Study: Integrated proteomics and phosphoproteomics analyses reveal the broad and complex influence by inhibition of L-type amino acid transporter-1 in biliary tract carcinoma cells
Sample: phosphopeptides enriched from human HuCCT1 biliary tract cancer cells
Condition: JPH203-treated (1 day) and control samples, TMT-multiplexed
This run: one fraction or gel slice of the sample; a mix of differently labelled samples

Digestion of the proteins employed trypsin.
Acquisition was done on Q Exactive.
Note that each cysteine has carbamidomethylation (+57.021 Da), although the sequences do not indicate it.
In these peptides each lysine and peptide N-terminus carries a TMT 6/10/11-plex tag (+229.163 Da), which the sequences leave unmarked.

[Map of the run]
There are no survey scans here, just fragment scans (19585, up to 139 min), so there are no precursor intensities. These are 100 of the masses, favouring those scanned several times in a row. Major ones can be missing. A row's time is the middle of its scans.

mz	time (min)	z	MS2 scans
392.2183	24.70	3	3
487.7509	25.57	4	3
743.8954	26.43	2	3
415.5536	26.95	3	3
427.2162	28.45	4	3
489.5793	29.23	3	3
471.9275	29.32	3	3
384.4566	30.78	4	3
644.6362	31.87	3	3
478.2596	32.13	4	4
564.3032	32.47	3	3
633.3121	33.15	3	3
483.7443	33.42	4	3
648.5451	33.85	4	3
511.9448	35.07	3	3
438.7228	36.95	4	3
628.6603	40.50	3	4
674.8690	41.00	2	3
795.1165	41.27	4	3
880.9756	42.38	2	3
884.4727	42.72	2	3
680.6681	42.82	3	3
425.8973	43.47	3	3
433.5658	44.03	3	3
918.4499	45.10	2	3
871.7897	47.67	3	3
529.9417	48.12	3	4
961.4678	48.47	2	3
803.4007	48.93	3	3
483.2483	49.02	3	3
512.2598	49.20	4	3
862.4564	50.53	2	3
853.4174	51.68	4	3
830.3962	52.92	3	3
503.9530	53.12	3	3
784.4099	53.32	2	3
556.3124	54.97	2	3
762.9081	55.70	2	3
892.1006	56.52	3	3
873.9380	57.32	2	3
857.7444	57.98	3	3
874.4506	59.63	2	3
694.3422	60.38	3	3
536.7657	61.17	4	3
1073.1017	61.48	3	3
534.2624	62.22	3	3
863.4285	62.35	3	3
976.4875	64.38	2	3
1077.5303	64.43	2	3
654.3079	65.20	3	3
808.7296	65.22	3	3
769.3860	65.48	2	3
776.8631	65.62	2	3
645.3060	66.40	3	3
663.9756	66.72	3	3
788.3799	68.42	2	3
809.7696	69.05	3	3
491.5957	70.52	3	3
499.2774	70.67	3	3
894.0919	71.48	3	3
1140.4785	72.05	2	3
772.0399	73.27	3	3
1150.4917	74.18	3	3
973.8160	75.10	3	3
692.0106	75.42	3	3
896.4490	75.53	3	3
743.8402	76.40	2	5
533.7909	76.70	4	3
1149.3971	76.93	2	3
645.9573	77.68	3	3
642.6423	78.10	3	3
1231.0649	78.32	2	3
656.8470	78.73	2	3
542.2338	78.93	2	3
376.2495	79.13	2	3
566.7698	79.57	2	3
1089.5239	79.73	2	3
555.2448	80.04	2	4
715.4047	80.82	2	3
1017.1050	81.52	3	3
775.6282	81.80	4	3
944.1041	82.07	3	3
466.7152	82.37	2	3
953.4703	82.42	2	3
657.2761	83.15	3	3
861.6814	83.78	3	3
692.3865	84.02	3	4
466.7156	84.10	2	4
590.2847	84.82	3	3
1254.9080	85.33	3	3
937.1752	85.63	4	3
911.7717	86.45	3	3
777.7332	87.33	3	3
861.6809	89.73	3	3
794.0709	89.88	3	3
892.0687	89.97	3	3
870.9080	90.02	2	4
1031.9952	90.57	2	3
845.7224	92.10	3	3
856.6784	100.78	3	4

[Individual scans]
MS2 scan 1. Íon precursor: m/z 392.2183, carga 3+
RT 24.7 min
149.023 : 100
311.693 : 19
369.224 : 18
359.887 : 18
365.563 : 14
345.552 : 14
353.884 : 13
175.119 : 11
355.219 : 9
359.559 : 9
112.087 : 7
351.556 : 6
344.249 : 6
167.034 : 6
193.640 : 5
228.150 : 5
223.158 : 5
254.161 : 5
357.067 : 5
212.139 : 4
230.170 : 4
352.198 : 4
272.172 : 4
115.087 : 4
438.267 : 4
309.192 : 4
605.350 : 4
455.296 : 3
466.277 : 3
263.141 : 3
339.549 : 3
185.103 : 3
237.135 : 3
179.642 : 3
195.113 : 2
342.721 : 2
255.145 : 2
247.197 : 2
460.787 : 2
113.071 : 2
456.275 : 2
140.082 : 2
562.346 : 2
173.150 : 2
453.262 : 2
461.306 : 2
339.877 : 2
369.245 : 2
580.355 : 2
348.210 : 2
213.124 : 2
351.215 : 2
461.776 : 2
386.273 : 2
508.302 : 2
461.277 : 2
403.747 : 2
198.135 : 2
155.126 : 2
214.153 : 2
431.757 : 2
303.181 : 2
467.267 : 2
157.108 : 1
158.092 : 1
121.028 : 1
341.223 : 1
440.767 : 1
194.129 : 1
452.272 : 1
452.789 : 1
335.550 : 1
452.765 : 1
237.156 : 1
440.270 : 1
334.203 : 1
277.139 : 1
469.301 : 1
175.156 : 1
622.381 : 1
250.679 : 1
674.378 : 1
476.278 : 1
Peak identities:
175.119  y1 +R
272.172  y2 +P
369.224  y3 +P
622.381  y5 +PR
311.693  y5^2
386.273  b1 +R
193.640  b1^2
277.139  b2^2 +S(ph)
157.108  y1-H2O
158.092  y1-NH3
254.161  y2-H2O
255.145  y2-NH3
351.215  y3-H2O
352.198  y3-NH3
508.302  y4-NH3
605.350  y5-NH3
303.181  y5-NH3^2
455.296  b2-H3PO4
228.150  b2-H3PO4^2
359.559  p-H3PO4^3
112.087  imm. R-NH3
230.170  intact tag
Sequences that fit:
- RS(ph)PRPPR: 0.99
Source protein: Golgi-specific brefeldin A-resistance guanine nucleotide exchange factor 1 (GBF1, Q92538)

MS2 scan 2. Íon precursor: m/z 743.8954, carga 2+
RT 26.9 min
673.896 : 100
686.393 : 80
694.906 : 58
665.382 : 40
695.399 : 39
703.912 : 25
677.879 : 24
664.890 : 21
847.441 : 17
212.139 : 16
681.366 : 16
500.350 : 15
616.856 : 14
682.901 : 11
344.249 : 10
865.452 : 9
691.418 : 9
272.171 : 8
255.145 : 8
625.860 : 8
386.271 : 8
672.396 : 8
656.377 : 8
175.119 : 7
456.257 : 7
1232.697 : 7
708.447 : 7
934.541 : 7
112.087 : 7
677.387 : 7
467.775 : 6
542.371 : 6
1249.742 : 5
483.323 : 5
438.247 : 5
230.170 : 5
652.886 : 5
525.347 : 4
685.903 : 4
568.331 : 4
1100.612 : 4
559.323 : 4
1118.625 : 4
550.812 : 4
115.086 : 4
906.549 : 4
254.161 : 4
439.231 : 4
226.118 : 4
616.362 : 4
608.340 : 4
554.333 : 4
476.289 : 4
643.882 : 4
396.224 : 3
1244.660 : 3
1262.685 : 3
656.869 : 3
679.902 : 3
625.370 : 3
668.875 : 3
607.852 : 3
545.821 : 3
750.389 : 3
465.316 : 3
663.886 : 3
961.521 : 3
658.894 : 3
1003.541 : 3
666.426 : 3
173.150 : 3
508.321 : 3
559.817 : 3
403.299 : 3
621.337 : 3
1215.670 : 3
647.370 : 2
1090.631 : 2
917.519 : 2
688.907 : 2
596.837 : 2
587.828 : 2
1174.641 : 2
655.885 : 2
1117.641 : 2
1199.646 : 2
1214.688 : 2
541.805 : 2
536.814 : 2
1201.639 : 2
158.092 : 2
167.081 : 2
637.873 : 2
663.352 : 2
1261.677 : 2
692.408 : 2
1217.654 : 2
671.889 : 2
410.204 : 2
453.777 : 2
Peak identities:
175.119  y1 +R
272.171  y2 +P
456.257  y4 +PS
681.366  y6 +PQ
386.271  b1 +R
542.371  b2 +R
158.092  y1-NH3
254.161  y2-H2O
255.145  y2-NH3
438.247  y4-H2O
439.231  y4-NH3
663.352  y6-H2O
750.389  y7-H3PO4
847.441  y8-H3PO4
1003.541  y9-H3PO4
525.347  b2-NH3
708.447  b4-H3PO4
1117.641  b8-H3PO4
559.323  b8-H3PO4^2
1214.688  b9-H3PO4
607.852  b9-H3PO4^2
694.906  p-H3PO4^2
410.204  internal-PQPS
112.087  imm. R-NH3
230.170  intact tag
Sequences that fit:
- RRPS(ph)PQPSPR: 0.95
- RRPSPQPS(ph)PR: 0.05
Same sequence; the site is what is uncertain.
Source protein: Serine/arginine repetitive matrix protein 2 (SRRM2, Q9UQ35)

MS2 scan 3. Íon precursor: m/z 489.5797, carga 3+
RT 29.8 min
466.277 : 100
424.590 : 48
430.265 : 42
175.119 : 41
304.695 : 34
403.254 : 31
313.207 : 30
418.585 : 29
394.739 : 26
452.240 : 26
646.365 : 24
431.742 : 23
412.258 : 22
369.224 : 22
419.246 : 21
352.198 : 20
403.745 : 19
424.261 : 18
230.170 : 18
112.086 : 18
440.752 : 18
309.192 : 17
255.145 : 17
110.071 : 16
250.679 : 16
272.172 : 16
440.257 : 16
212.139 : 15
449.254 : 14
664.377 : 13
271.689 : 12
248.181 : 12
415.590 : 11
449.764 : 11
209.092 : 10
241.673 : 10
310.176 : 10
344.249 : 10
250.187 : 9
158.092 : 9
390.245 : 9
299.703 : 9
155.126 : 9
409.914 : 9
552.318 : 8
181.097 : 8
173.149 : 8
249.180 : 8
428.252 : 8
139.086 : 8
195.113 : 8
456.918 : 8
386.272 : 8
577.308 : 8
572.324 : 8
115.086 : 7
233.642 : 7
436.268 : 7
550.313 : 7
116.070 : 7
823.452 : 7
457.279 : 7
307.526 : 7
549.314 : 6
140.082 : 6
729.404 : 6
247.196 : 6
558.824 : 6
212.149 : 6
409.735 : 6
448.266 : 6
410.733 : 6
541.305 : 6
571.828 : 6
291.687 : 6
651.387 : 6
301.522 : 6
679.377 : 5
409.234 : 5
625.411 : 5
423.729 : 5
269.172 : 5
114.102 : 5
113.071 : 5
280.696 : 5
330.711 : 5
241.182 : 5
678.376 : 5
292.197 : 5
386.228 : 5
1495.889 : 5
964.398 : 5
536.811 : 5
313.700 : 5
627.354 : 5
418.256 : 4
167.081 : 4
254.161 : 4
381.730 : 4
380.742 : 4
Peak identities:
175.119  y1 +R
272.172  y2 +P
369.224  y3 +P
466.277  y4 +P
233.642  y4^2
386.272  b1 +R
271.689  b2^2 +R
158.092  y1-NH3
254.161  y2-H2O
255.145  y2-NH3
352.198  y3-NH3
448.266  y4-H2O
449.254  y4-NH3
549.314  y5-H3PO4
646.365  y6-H3PO4
625.411  b3-H3PO4
313.207  b3-H3PO4^2
452.240  b5-H3PO4^2
456.918  p-H3PO4^3
112.086  imm. R-NH3
230.170  intact tag
Sequences that fit:
- RRT(ph)PT(ph)PPPR: 0.99
Source protein: Serine/arginine repetitive matrix protein 1 (SRRM1, Q8IYB3)

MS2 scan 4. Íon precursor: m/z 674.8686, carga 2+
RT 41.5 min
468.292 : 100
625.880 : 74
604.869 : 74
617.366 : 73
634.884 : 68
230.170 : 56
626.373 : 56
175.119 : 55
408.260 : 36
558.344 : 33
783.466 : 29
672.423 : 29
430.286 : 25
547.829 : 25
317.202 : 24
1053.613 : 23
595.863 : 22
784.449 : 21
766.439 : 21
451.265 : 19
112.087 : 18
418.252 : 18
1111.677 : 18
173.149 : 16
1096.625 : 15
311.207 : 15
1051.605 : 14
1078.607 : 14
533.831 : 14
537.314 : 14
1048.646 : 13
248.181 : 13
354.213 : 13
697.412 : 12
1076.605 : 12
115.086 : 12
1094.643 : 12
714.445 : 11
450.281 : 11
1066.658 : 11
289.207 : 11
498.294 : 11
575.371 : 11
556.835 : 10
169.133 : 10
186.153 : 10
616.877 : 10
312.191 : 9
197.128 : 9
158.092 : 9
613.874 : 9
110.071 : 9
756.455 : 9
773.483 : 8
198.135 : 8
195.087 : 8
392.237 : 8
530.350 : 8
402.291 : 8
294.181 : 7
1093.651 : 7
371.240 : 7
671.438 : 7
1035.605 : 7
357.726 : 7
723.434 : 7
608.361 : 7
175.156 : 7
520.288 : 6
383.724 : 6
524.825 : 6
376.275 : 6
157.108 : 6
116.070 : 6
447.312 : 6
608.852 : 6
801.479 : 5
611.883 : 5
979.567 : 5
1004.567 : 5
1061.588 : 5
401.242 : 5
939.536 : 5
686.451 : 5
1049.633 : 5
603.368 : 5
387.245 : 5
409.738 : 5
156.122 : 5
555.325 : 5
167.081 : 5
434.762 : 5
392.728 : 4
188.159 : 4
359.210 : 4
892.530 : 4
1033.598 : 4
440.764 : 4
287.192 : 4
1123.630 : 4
Peak identities:
175.119  y1 +R
371.240  y3 +PV
468.292  y4 +P
317.202  b1 +S
430.286  b2 +L
558.344  b3 +Q
714.445  b4 +R
357.726  b4^2
157.108  y1-H2O
158.092  y1-NH3
354.213  y3-NH3
450.281  y4-H2O
451.265  y4-NH3
537.314  y5-H3PO4
697.412  b4-NH3
783.466  b5-H3PO4
392.237  b5-H3PO4^2
440.764  b6-H3PO4^2
289.207  a1
402.291  a2
530.350  a3
686.451  a4
625.880  p-H3PO4^2
294.181  internal-PPV
112.087  imm. R-NH3
230.170  intact tag
Sequences that fit:
- SLQRS(ph)PPVR: 0.99
Source protein: AP-4 complex accessory subunit RUSC2 (RUSC2, Q8N2Y8)

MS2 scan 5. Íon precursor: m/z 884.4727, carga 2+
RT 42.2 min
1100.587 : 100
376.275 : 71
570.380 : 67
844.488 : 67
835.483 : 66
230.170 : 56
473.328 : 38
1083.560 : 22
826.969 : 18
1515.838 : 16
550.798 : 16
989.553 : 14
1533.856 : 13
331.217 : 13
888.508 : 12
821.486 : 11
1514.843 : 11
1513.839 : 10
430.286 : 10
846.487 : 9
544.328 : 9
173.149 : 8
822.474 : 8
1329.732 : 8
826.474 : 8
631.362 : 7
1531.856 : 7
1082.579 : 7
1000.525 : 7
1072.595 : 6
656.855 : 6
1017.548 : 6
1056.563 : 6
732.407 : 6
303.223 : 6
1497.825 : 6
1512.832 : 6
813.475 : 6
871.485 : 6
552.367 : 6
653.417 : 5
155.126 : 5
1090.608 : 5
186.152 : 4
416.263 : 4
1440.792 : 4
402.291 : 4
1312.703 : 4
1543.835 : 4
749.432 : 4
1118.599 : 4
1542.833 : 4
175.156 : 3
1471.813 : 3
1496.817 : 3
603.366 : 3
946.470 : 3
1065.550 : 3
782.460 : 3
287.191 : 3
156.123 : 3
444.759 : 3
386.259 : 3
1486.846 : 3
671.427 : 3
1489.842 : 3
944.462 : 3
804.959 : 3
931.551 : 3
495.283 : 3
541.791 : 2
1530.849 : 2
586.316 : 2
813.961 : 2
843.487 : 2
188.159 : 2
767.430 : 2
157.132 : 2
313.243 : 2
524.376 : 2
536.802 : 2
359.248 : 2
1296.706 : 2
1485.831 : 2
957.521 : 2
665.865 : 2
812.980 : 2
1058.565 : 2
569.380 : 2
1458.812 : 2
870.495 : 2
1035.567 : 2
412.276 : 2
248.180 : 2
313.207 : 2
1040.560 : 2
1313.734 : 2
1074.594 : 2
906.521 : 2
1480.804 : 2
Peak identities:
376.275  y1 +K
473.328  y2 +P
570.380  y3 +P
331.217  b1 +T
430.286  b2 +V
544.328  b3 +N
631.362  b4 +S
732.407  b5 +T
888.508  b6 +R
444.759  b6^2
1017.548  b7 +E
359.248  y1-NH3
552.367  y3-H2O
653.417  y4-H3PO4
782.460  y5-H3PO4
412.276  b2-H2O
870.495  b6-H2O
871.485  b6-NH3
1000.525  b7-NH3
1100.587  b8-H3PO4
550.798  b8-H3PO4^2
303.223  a1
402.291  a2
603.366  a4
989.553  a7
835.483  p-H3PO4^2
230.170  intact tag
Sequences that fit:
- TVNSTRET(ph)PPK: 0.99
Source protein: Heterochromatin protein 1-binding protein 3 (HP1BP3, Q5SSJ5)

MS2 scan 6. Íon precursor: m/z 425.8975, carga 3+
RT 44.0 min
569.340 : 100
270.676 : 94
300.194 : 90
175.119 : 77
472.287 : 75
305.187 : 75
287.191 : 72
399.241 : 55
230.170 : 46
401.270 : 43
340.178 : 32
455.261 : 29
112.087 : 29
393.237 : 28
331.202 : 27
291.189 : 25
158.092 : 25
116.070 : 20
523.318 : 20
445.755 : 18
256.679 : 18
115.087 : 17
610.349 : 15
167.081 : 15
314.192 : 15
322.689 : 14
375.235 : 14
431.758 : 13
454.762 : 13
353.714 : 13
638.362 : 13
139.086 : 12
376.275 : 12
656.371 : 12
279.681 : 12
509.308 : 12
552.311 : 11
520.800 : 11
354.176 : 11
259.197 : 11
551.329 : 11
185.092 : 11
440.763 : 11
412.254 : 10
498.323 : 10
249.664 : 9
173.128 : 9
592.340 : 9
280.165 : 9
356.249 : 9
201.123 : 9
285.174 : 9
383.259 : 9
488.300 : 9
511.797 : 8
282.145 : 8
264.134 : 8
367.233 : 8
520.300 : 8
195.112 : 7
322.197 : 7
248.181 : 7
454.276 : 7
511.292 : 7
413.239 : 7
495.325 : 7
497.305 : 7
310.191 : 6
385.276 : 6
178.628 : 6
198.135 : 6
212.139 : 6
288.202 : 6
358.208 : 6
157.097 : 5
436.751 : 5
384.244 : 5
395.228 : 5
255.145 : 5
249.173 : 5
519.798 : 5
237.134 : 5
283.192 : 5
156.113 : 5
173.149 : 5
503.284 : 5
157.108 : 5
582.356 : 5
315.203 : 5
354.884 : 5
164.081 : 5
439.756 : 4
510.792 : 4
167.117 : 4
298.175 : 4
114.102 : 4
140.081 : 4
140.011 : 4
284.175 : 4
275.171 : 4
Peak identities:
175.119  y1 +R
288.202  y2 +L
375.235  y3 +S
472.287  y4 +P
569.340  y5 +P
285.174  y5^2
287.191  b1 +G
384.244  b2 +P
270.676  b3^2 +R
354.176  b4^2 +S(ph)
157.108  y1-H2O
158.092  y1-NH3
358.208  y3-NH3
454.276  y4-H2O
455.261  y4-NH3
551.329  y5-H2O
552.311  y5-NH3
638.362  y6-H3PO4
523.318  b3-NH3
305.187  b4-H3PO4^2
353.714  b5-H3PO4^2
445.755  b7-H3PO4^2
259.197  a1
356.249  a2
393.237  p-H3PO4^3
157.097  internal-PS-CO
167.081  internal-PS-H2O
167.117  internal-PP-CO
173.128  internal-SL-CO
185.092  internal-PS
195.112  internal-PP
201.123  internal-SL
264.134  internal-PPS-H2O
280.165  internal-PSL-H2O
282.145  internal-PPS
298.175  internal-PSL
395.228  internal-PPSL
112.087  imm. R-NH3
230.170  intact tag
Sequences that fit:
- GPRS(ph)PPSLR: 0.99
Source protein: Microtubule-associated protein 1S (MAP1S, Q66K74)

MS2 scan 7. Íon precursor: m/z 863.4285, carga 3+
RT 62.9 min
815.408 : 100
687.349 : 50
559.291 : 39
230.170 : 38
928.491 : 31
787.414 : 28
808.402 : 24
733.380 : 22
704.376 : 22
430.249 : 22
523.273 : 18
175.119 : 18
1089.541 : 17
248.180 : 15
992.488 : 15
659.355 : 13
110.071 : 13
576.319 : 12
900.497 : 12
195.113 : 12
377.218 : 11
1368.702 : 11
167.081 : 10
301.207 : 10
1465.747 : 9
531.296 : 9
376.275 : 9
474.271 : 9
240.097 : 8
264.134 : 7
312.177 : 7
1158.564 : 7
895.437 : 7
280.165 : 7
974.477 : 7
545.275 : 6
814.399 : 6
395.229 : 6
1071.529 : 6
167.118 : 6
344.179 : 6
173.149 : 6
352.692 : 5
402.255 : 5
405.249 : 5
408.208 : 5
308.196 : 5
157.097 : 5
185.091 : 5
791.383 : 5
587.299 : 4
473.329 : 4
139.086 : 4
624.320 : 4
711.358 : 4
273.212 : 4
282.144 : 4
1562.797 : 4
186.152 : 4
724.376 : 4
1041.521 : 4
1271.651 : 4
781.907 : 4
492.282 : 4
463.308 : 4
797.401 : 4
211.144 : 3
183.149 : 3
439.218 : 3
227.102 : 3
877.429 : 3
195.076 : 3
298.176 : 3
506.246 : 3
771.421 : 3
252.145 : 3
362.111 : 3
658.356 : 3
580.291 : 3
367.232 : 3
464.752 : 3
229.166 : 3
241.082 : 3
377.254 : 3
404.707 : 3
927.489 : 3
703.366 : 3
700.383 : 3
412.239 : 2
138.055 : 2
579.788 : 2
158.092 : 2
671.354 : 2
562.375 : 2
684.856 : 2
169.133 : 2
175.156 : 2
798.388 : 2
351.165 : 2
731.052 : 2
Peak identities:
175.119  y1 +R
312.177  y2 +H
523.273  y4 +PN
624.320  y5 +T
711.358  y6 +S
808.402  y7 +P
404.707  y7^2
895.437  y8 +S
992.488  y9 +P
1089.541  y10 +P
545.275  y10^2
301.207  b1 +A
430.249  b2 +E
559.291  b3 +E
687.349  b4 +Q
815.408  b5 +Q
928.491  b6 +L
158.092  y1-NH3
408.208  y3-H2O
506.246  y4-NH3
791.383  y7-NH3
877.429  y8-H2O
439.218  y8-H2O^2
974.477  y9-H2O
1071.529  y10-H2O
1158.564  y11-H3PO4
579.788  y11-H3PO4^2
1271.651  y12-H3PO4
1368.702  y13-H3PO4
684.856  y13-H3PO4^2
1465.747  y14-H3PO4
733.380  y14-H3PO4^2
1562.797  y15-H3PO4
781.907  y15-H3PO4^2
412.239  b2-H2O
797.401  b5-H2O
798.388  b5-NH3
273.212  a1
402.255  a2
531.296  a3
659.355  a4
787.414  a5
900.497  a6
157.097  internal-PS-CO
167.081  internal-PS-H2O
167.118  internal-PP-CO
183.149  internal-LP-CO
185.091  internal-PS
195.113  internal-PP
211.144  internal-LP
264.134  internal-PPS-H2O
282.144  internal-PPS
308.196  internal-LPP
362.111  internal-S(ph)PP
405.249  internal-LPPP
110.071  imm. H
230.170  intact tag
580.291  y11-H3PO4^2+i
Sequences that fit:
- AEEQQLPPPLS(ph)PPSPSTPNHR: 0.99
Source protein: Myosin phosphatase Rho-interacting protein (MPRIP, Q6WCQ1)

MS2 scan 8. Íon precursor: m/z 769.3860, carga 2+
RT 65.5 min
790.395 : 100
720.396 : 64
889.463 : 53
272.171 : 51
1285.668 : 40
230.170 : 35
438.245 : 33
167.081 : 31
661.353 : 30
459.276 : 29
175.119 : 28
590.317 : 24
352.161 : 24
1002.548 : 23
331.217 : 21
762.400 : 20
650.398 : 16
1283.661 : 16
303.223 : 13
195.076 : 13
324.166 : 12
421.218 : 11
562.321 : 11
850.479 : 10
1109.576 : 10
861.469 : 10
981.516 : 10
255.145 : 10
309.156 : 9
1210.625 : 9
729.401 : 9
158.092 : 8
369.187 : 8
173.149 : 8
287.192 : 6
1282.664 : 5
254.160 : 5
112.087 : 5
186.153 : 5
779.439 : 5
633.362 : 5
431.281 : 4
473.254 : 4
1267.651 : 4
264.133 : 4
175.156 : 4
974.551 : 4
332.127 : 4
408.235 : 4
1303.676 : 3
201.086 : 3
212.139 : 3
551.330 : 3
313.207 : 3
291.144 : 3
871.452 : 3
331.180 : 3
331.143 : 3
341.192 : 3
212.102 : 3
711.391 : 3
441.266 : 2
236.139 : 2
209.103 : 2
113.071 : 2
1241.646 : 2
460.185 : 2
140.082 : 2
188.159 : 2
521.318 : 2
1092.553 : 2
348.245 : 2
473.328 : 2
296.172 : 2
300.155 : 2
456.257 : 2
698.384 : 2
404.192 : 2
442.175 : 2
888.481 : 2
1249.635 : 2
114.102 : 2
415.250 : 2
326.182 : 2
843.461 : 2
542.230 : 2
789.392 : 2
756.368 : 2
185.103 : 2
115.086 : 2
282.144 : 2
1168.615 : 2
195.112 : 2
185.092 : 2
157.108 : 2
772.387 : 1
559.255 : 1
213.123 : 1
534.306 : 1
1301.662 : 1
Peak identities:
175.119  y1 +R
272.171  y2 +P
331.217  b1 +T
459.276  b2 +Q
590.317  b3 +M
661.353  b4 +A
790.395  b5 +E
889.463  b6 +V
1002.548  b7 +L
157.108  y1-H2O
158.092  y1-NH3
254.160  y2-H2O
255.145  y2-NH3
341.192  y3-H3PO4
438.245  y4-H3PO4
551.330  y5-H3PO4
650.398  y6-H3PO4
779.439  y7-H3PO4
850.479  y8-H3PO4
981.516  y9-H3PO4
1109.576  y10-H3PO4
441.266  b2-H2O
772.387  b5-H2O
871.452  b6-H2O
1168.615  b9-H3PO4
303.223  a1
431.281  a2
562.321  a3
633.362  a4
762.400  a5
861.469  a6
974.551  a7
720.396  p-H3PO4^2
201.086  internal-AE
282.144  internal-AEV-H2O
300.155  internal-AEV
331.143  internal-QMA
332.127  internal-MAE
460.185  internal-QMAE
112.087  imm. R-NH3
230.170  intact tag
Sequences that fit:
- TQMAEVLPS(ph)PR: 0.99
Source protein: DNA topoisomerase 2-alpha (TOP2A, P11388)

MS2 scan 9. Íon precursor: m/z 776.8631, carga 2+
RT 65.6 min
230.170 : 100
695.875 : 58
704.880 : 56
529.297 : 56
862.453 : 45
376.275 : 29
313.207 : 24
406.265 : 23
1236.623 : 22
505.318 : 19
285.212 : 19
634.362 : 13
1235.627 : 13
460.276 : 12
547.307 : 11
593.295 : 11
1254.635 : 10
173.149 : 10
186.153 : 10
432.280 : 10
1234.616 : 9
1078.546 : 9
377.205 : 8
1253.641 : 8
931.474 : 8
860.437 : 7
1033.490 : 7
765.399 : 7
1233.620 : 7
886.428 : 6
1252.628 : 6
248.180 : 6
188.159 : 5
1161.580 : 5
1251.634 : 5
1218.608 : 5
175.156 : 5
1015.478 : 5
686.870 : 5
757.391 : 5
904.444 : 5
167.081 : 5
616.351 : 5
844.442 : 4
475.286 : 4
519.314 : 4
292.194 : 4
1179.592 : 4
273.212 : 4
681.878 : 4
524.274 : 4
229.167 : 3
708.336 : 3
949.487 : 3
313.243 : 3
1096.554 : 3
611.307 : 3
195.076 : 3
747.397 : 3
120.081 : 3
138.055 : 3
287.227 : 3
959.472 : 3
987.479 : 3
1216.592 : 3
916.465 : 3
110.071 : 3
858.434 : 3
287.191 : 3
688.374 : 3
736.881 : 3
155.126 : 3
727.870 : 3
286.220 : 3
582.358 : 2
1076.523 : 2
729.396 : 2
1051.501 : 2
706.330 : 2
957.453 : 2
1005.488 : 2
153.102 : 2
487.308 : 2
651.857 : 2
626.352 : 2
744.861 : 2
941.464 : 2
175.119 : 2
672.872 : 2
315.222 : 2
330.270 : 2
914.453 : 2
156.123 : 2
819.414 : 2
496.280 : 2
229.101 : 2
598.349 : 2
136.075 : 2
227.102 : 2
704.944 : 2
Peak identities:
376.275  y1 +K
505.318  y2 +E
634.362  y3 +E
765.399  y4 +M
862.453  y5 +P
377.205  b1 +M(ox)
524.274  b2 +F
487.308  y2-H2O
616.351  y3-H2O
747.397  y4-H2O
844.442  y5-H2O
931.474  y6-H3PO4
1078.546  y7-H3PO4
460.276  b2-CH4SO
593.295  b3-H3PO4
496.280  a2
727.870  p-H3PO4^2
744.861  p-CH4SO^2
120.081  imm. F
230.170  intact tag
Sequences that fit:
- M(ox)FS(ph)PMEEK: 0.99
Source protein: AF4/FMR2 family member 4 (AFF4, Q9UHB7)

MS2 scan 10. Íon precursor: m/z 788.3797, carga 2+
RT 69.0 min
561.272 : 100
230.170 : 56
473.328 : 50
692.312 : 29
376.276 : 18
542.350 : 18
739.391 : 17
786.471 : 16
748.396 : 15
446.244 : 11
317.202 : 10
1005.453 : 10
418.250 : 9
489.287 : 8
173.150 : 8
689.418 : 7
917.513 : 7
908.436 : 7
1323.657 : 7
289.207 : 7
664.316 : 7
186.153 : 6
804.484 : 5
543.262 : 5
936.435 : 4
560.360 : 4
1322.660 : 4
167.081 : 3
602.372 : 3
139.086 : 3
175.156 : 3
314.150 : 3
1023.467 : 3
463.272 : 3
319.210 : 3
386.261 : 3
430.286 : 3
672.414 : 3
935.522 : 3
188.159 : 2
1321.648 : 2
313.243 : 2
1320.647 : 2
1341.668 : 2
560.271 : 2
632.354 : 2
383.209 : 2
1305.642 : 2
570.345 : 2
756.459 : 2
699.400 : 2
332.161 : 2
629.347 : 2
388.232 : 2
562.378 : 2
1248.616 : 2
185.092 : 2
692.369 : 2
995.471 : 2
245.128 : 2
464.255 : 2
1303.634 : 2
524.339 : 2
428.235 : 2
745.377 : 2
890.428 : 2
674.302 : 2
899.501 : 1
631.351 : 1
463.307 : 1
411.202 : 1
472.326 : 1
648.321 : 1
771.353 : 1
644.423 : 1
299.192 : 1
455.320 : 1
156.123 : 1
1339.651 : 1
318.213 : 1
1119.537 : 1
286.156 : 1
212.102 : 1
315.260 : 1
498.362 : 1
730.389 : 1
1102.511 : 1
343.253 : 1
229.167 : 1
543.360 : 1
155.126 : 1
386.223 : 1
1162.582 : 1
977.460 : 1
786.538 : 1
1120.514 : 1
Peak identities:
376.276  y1 +K
473.328  y2 +P
317.202  b1 +S
446.244  b2 +E
561.272  b3 +D
692.312  b4 +M
936.435  b6 +PF
455.320  y2-H2O
542.350  y3-H3PO4
689.418  y4-H3PO4
786.471  y5-H3PO4
917.513  y6-H3PO4
428.235  b2-H2O
543.262  b3-H2O
674.302  b4-H2O
771.353  b5-H2O
1005.453  b7-H3PO4
1102.511  b8-H3PO4
289.207  a1
418.250  a2
664.316  a4
908.436  a6
739.391  p-H3PO4^2
245.128  internal-PF
230.170  intact tag
Sequences that fit:
- SEDMPFS(ph)PK: 0.99
Source protein: TP53-binding protein 1 (TP53BP1, Q12888)

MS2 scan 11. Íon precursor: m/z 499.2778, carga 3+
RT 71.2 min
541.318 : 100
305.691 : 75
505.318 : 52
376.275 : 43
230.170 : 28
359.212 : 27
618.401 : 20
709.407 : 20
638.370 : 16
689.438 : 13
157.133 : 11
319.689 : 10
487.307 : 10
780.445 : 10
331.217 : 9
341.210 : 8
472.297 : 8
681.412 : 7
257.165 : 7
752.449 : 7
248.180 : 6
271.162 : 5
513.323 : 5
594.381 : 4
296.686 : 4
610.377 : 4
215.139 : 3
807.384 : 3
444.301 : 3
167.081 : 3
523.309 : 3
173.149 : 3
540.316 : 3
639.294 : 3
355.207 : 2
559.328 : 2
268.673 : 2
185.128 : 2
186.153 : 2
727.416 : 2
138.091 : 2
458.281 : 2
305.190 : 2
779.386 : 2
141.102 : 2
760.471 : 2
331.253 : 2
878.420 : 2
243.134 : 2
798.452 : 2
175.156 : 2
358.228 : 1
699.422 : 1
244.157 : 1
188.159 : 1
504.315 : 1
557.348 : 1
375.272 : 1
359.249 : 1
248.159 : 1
Peak identities:
376.275  y1 +K
505.318  y2 +E
618.401  y3 +L
689.438  y4 +A
760.471  y5 +A
359.212  b1 +E
472.297  b2 +L
639.294  b3 +S(ph)
807.384  b5 +PA
878.420  b6 +A
359.249  y1-NH3
487.307  y2-H2O
244.157  y2-H2O^2
541.318  b3-H3PO4
638.370  b4-H3PO4
709.407  b5-H3PO4
780.445  b6-H3PO4
331.217  a1
444.301  a2
779.386  a5
157.133  internal-AL-CO
185.128  internal-AL
215.139  internal-LE-CO
243.134  internal-LE
230.170  intact tag
Sequences that fit:
- ELS(ph)PAALEK: 0.99
Source protein: Surfeit locus protein 6 (SURF6, O75683)

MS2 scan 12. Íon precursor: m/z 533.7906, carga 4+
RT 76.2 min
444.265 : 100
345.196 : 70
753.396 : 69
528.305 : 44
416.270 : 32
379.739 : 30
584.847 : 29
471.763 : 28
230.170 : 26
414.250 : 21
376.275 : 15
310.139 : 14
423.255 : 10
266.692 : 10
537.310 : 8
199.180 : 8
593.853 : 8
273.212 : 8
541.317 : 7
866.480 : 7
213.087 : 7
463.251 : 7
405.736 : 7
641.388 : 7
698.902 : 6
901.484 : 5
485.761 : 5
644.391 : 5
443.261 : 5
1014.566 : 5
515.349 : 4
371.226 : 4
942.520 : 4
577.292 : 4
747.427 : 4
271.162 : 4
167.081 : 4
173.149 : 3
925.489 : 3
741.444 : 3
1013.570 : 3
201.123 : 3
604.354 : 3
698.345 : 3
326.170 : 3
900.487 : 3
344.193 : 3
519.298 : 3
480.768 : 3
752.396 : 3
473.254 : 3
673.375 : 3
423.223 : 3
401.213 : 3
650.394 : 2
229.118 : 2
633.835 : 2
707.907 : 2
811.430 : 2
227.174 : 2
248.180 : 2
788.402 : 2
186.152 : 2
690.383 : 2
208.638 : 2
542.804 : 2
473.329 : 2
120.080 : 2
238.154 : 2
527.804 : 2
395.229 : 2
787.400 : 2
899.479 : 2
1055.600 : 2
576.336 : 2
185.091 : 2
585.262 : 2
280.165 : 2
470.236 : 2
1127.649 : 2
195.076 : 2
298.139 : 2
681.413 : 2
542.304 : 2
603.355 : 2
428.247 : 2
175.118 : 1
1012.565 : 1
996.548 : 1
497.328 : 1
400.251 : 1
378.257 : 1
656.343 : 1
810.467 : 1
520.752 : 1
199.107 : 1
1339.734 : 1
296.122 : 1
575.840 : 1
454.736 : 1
Peak identities:
376.275  y1 +K
266.692  y2^2 +R
379.739  y4^2 +PE
520.752  y6^2 +DS(ph)
577.292  y7^2 +L
633.835  y8^2 +L
690.383  y9^2 +I
345.196  b1 +D
444.265  b2 +V
541.317  b3 +P
753.396  b5 +PD
866.480  b6 +I
515.349  y2-NH3
644.391  y3-NH3
741.444  y4-NH3
371.226  y4-NH3^2
414.250  y5-H3PO4^2
942.520  y6-H3PO4
471.763  y6-H3PO4^2
1055.600  y7-H3PO4
528.305  y7-H3PO4^2
584.847  y8-H3PO4^2
641.388  y9-H3PO4^2
698.902  y10-H3PO4^2
747.427  y11-H3PO4^2
416.270  a2
185.091  internal-PD-CO
199.180  internal-IL-CO
201.123  internal-DI-CO
213.087  internal-PD
227.174  internal-IL
229.118  internal-DI
310.139  internal-PPD
326.170  internal-PDI
423.223  internal-PPDI
230.170  intact tag
Sequences that fit:
- DVPPDILLDS(ph)PERK: 0.99
Source protein: Nipped-B-like protein (NIPBL, Q6KC79)

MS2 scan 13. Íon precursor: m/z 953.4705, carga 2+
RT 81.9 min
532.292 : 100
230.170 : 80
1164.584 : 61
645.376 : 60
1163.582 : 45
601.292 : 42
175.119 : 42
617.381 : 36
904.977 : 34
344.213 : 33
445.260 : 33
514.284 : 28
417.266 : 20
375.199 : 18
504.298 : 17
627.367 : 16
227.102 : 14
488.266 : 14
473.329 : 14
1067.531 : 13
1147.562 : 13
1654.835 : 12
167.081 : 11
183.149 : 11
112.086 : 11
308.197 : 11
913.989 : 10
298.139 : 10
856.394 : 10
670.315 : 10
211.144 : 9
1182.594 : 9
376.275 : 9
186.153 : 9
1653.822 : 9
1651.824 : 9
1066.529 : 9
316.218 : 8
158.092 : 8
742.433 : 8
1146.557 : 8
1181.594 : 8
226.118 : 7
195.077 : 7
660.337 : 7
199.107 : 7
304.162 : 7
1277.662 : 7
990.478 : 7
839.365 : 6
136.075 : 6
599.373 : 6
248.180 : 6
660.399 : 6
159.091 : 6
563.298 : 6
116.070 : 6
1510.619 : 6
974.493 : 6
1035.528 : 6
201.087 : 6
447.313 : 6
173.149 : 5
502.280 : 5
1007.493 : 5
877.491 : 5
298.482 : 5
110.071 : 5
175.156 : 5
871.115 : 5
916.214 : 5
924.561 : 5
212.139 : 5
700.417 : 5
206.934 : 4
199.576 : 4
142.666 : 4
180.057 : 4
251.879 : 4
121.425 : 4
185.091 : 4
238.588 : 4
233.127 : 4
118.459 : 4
Peak identities:
175.119  y1 +R
304.162  y2 +E
375.199  y3 +A
601.292  y5 +PE
344.213  b1 +N
445.260  b2 +T
532.292  b3 +S
645.376  b4 +L
742.433  b5 +P
158.092  y1-NH3
670.315  y6-H3PO4
856.394  y7-H3PO4
1066.529  y9-H3PO4
1163.582  y10-H3PO4
514.284  b3-H2O
627.367  b4-H2O
316.218  a1
417.266  a2
504.298  a3
617.381  a4
183.149  internal-LP-CO
199.107  internal-PE-CO
201.087  internal-EA
211.144  internal-LP
227.102  internal-PE
298.139  internal-PEA
308.197  internal-LPP
112.086  imm. R-NH3
159.091  imm. W
230.170  intact tag
1164.584  y10-H3PO4+i
Sequences that fit:
- NTSLPPLWS(ph)PEAER: 0.99
Source protein: Nuclear pore complex protein Nup153 (NUP153, P49790)

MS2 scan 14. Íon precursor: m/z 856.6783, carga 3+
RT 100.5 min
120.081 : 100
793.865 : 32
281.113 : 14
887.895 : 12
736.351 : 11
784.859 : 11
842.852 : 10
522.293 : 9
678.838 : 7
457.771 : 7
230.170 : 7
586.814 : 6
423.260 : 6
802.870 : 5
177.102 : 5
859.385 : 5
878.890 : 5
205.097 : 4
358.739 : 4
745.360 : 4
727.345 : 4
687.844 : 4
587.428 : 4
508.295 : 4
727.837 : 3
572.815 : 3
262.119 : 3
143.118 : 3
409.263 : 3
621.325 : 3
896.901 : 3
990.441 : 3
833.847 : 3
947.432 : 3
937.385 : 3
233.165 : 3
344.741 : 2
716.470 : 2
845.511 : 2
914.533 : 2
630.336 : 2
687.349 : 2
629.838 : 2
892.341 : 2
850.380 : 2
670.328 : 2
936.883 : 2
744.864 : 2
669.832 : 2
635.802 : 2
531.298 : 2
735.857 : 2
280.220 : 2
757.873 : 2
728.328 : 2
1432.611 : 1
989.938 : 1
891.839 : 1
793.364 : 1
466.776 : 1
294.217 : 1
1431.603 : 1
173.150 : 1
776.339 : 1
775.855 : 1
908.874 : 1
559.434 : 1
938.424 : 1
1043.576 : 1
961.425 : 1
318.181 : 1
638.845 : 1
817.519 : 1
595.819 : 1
Peak identities:
281.113  y2 +FD
587.428  b1 +K
294.217  b1^2
716.470  b2 +E
358.739  b2^2
845.511  b3 +E
423.260  b3^2
635.802  b6^2 +S(ph)EE
891.839  b10^2
914.533  b4-H3PO4
457.771  b4-H3PO4^2
1043.576  b5-H3PO4
522.293  b5-H3PO4^2
586.814  b6-H3PO4^2
842.852  b10-H3PO4^2
936.883  b12-H3PO4^2
559.434  a1
817.519  a3
177.102  internal-GF-CO
205.097  internal-GF
262.119  internal-GFG
318.181  internal-FGL
120.081  imm. F
230.170  intact tag
892.341  b10^2+i
937.385  b12-H3PO4^2+i
Sequences that fit:
- KEES(ph)EES(ph)DDDMGFGLFD: 0.99
Source protein: Large ribosomal subunit protein P2 (RPLP2, P05387) (or a close relative)

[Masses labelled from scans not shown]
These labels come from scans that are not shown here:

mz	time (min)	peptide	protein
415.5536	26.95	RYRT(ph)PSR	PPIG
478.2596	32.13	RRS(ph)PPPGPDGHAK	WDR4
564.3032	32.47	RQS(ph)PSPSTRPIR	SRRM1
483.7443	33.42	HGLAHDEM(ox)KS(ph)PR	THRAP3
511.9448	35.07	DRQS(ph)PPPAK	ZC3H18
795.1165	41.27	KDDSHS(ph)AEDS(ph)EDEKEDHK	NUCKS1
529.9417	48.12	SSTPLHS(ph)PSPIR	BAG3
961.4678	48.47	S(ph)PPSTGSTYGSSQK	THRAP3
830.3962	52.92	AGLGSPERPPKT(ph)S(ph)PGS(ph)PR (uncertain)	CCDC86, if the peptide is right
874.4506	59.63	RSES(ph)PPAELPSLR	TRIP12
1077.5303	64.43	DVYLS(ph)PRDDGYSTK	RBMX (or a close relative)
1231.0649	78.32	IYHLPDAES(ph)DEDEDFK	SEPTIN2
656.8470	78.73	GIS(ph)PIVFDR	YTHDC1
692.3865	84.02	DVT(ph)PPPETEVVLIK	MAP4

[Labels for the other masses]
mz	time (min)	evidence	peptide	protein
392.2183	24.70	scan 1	RS(ph)PRPPR	GBF1
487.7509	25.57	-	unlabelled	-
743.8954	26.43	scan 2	RRPS(ph)PQPSPR (site uncertain)	SRRM2
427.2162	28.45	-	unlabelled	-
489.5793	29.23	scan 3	RRT(ph)PT(ph)PPPR	SRRM1
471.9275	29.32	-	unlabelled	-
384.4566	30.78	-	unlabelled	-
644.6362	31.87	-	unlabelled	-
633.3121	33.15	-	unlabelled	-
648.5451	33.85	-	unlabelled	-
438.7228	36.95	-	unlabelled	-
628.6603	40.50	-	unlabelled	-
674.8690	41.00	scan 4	SLQRS(ph)PPVR	RUSC2
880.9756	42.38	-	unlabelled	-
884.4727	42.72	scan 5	TVNSTRET(ph)PPK	HP1BP3
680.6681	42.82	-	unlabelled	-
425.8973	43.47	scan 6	GPRS(ph)PPSLR	MAP1S
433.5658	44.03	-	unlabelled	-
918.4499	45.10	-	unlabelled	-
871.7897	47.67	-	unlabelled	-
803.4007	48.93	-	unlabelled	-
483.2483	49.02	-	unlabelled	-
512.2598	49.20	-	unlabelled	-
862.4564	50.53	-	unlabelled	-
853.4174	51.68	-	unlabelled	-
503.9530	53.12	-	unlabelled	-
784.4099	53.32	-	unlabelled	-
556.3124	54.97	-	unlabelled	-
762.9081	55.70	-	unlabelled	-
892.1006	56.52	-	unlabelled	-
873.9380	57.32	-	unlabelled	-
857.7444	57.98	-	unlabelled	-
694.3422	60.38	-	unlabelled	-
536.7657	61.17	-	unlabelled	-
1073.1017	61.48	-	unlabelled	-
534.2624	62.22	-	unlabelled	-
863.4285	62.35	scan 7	AEEQQLPPPLS(ph)PPSPSTPNHR	MPRIP
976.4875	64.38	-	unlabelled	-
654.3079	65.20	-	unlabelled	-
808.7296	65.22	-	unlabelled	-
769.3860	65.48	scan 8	TQMAEVLPS(ph)PR	TOP2A
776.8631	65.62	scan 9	M(ox)FS(ph)PMEEK	AFF4
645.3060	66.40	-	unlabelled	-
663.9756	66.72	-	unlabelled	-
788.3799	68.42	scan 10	SEDMPFS(ph)PK	TP53BP1
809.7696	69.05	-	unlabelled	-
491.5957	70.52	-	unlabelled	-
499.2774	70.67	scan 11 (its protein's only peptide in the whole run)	ELS(ph)PAALEK	SURF6 (rests on one peptide)
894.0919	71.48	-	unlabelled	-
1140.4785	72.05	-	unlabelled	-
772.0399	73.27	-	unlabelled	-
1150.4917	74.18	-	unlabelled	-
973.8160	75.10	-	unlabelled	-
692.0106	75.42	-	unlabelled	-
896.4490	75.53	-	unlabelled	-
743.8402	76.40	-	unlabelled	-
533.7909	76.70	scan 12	DVPPDILLDS(ph)PERK	NIPBL
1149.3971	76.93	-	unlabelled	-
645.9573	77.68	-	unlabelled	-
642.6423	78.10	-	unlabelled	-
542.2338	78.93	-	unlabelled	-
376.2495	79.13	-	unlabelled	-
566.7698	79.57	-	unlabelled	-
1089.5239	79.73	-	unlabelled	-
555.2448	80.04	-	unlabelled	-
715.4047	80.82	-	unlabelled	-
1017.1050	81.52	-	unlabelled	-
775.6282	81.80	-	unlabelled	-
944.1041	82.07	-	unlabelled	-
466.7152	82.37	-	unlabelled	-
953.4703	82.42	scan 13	NTSLPPLWS(ph)PEAER	NUP153
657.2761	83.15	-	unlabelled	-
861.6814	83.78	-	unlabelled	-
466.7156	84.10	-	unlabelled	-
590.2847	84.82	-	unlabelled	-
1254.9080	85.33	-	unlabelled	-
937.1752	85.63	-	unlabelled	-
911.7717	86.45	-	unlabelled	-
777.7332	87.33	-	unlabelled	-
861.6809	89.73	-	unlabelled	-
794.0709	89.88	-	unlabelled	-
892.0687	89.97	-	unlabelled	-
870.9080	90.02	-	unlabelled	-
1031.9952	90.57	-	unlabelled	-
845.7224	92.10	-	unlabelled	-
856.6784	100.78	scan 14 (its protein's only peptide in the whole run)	KEES(ph)EES(ph)DDDMGFGLFD	RPLP2 (or a close relative) (rests on one peptide)

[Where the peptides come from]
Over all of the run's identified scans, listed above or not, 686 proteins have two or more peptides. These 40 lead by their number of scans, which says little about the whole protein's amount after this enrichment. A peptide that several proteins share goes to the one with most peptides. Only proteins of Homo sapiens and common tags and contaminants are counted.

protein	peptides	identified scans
Serine/arginine repetitive matrix protein 2 (SRRM2, Q9UQ35)	70	193
Serine/arginine repetitive matrix protein 1 (SRRM1, Q8IYB3)	30	187
RNA-binding protein 14 (RBM14, Q96PK6)	5	66
Neuroblast differentiation-associated protein AHNAK (AHNAK, Q09666)	20	65
Thyroid hormone receptor-associated protein 3 (THRAP3, Q9Y2W1)	12	58
Plectin (PLEC, Q15149)	10	57
Histone H1.4 (H1-4, P10412)	3	57
Bcl-2-associated transcription factor 1 (BCLAF1, Q9NYF8)	14	51
Zinc finger protein 185 (ZNF185, O15231)	5	51
Prelamin-A/C (LMNA, P02545)	12	46
Proliferation marker protein Ki-67 (MKI67, P46013)	21	44
RNA-binding motif protein, X chromosome (RBMX, P38159)	6	38
Isoform 5 of Splicing factor 1 (SF1, Q15637-5)	3	38
TP53-binding protein 1 (TP53BP1, Q12888)	13	35
Reticulon-4 (RTN4, Q9NQC3)	3	35
LIM domain only protein 7 (LMO7, Q8WWI1)	13	34
Microtubule-associated protein 1B (MAP1B, P46821)	11	34
Nuclear ubiquitous casein and cyclin-dependent kinase substrate 1 (NUCKS1, Q9H1E3)	7	33
Treacle protein (TCOF1, Q13428)	13	32
Microtubule-associated protein 4 (MAP4, P27816)	5	31
Septin-2 (SEPTIN2, Q15019)	2	30
Keratin, type II cytoskeletal 8 (KRT8, P05787)	10	29
Apoptotic chromatin condensation inducer in the nucleus (ACIN1, Q9UKV3)	8	29
High mobility group protein HMG-I/HMG-Y (HMGA1, P17096)	4	29
Zinc finger CCCH domain-containing protein 13 (ZC3H13, Q5T200)	14	28
Nucleophosmin (NPM1, P06748)	13	28
Coiled-coil domain-containing protein 86 (CCDC86, Q9H6F5)	12	28
28S rRNA (cytosine(4447)-C(5))-methyltransferase (NOP2, P46087)	3	28
Myosin phosphatase Rho-interacting protein (MPRIP, Q6WCQ1)	10	26
Ataxin-2-like protein (ATXN2L, Q8WWM7)	4	25
Ribosomal L1 domain-containing protein 1 (RSL1D1, O76021)	7	24
Hepatoma-derived growth factor (HDGF, P51858)	6	24
Nipped-B-like protein (NIPBL, Q6KC79)	4	24
Catenin delta-1 (CTNND1, O60716)	12	23
Junctional cadherin 5-associated protein (JCAD, Q9P266)	10	23
Spectrin beta chain, non-erythrocytic 1 (SPTBN1, Q01082)	5	23
Epidermal growth factor receptor (EGFR, P00533)	3	23
Nuclear receptor corepressor 2 (NCOR2, Q9Y618)	9	22
Pleckstrin homology-like domain family B member 2 (PHLDB2, Q86SQ0)	7	22
Mitotic interactor and substrate of PLK1 (MISP, Q8IVT2)	7	22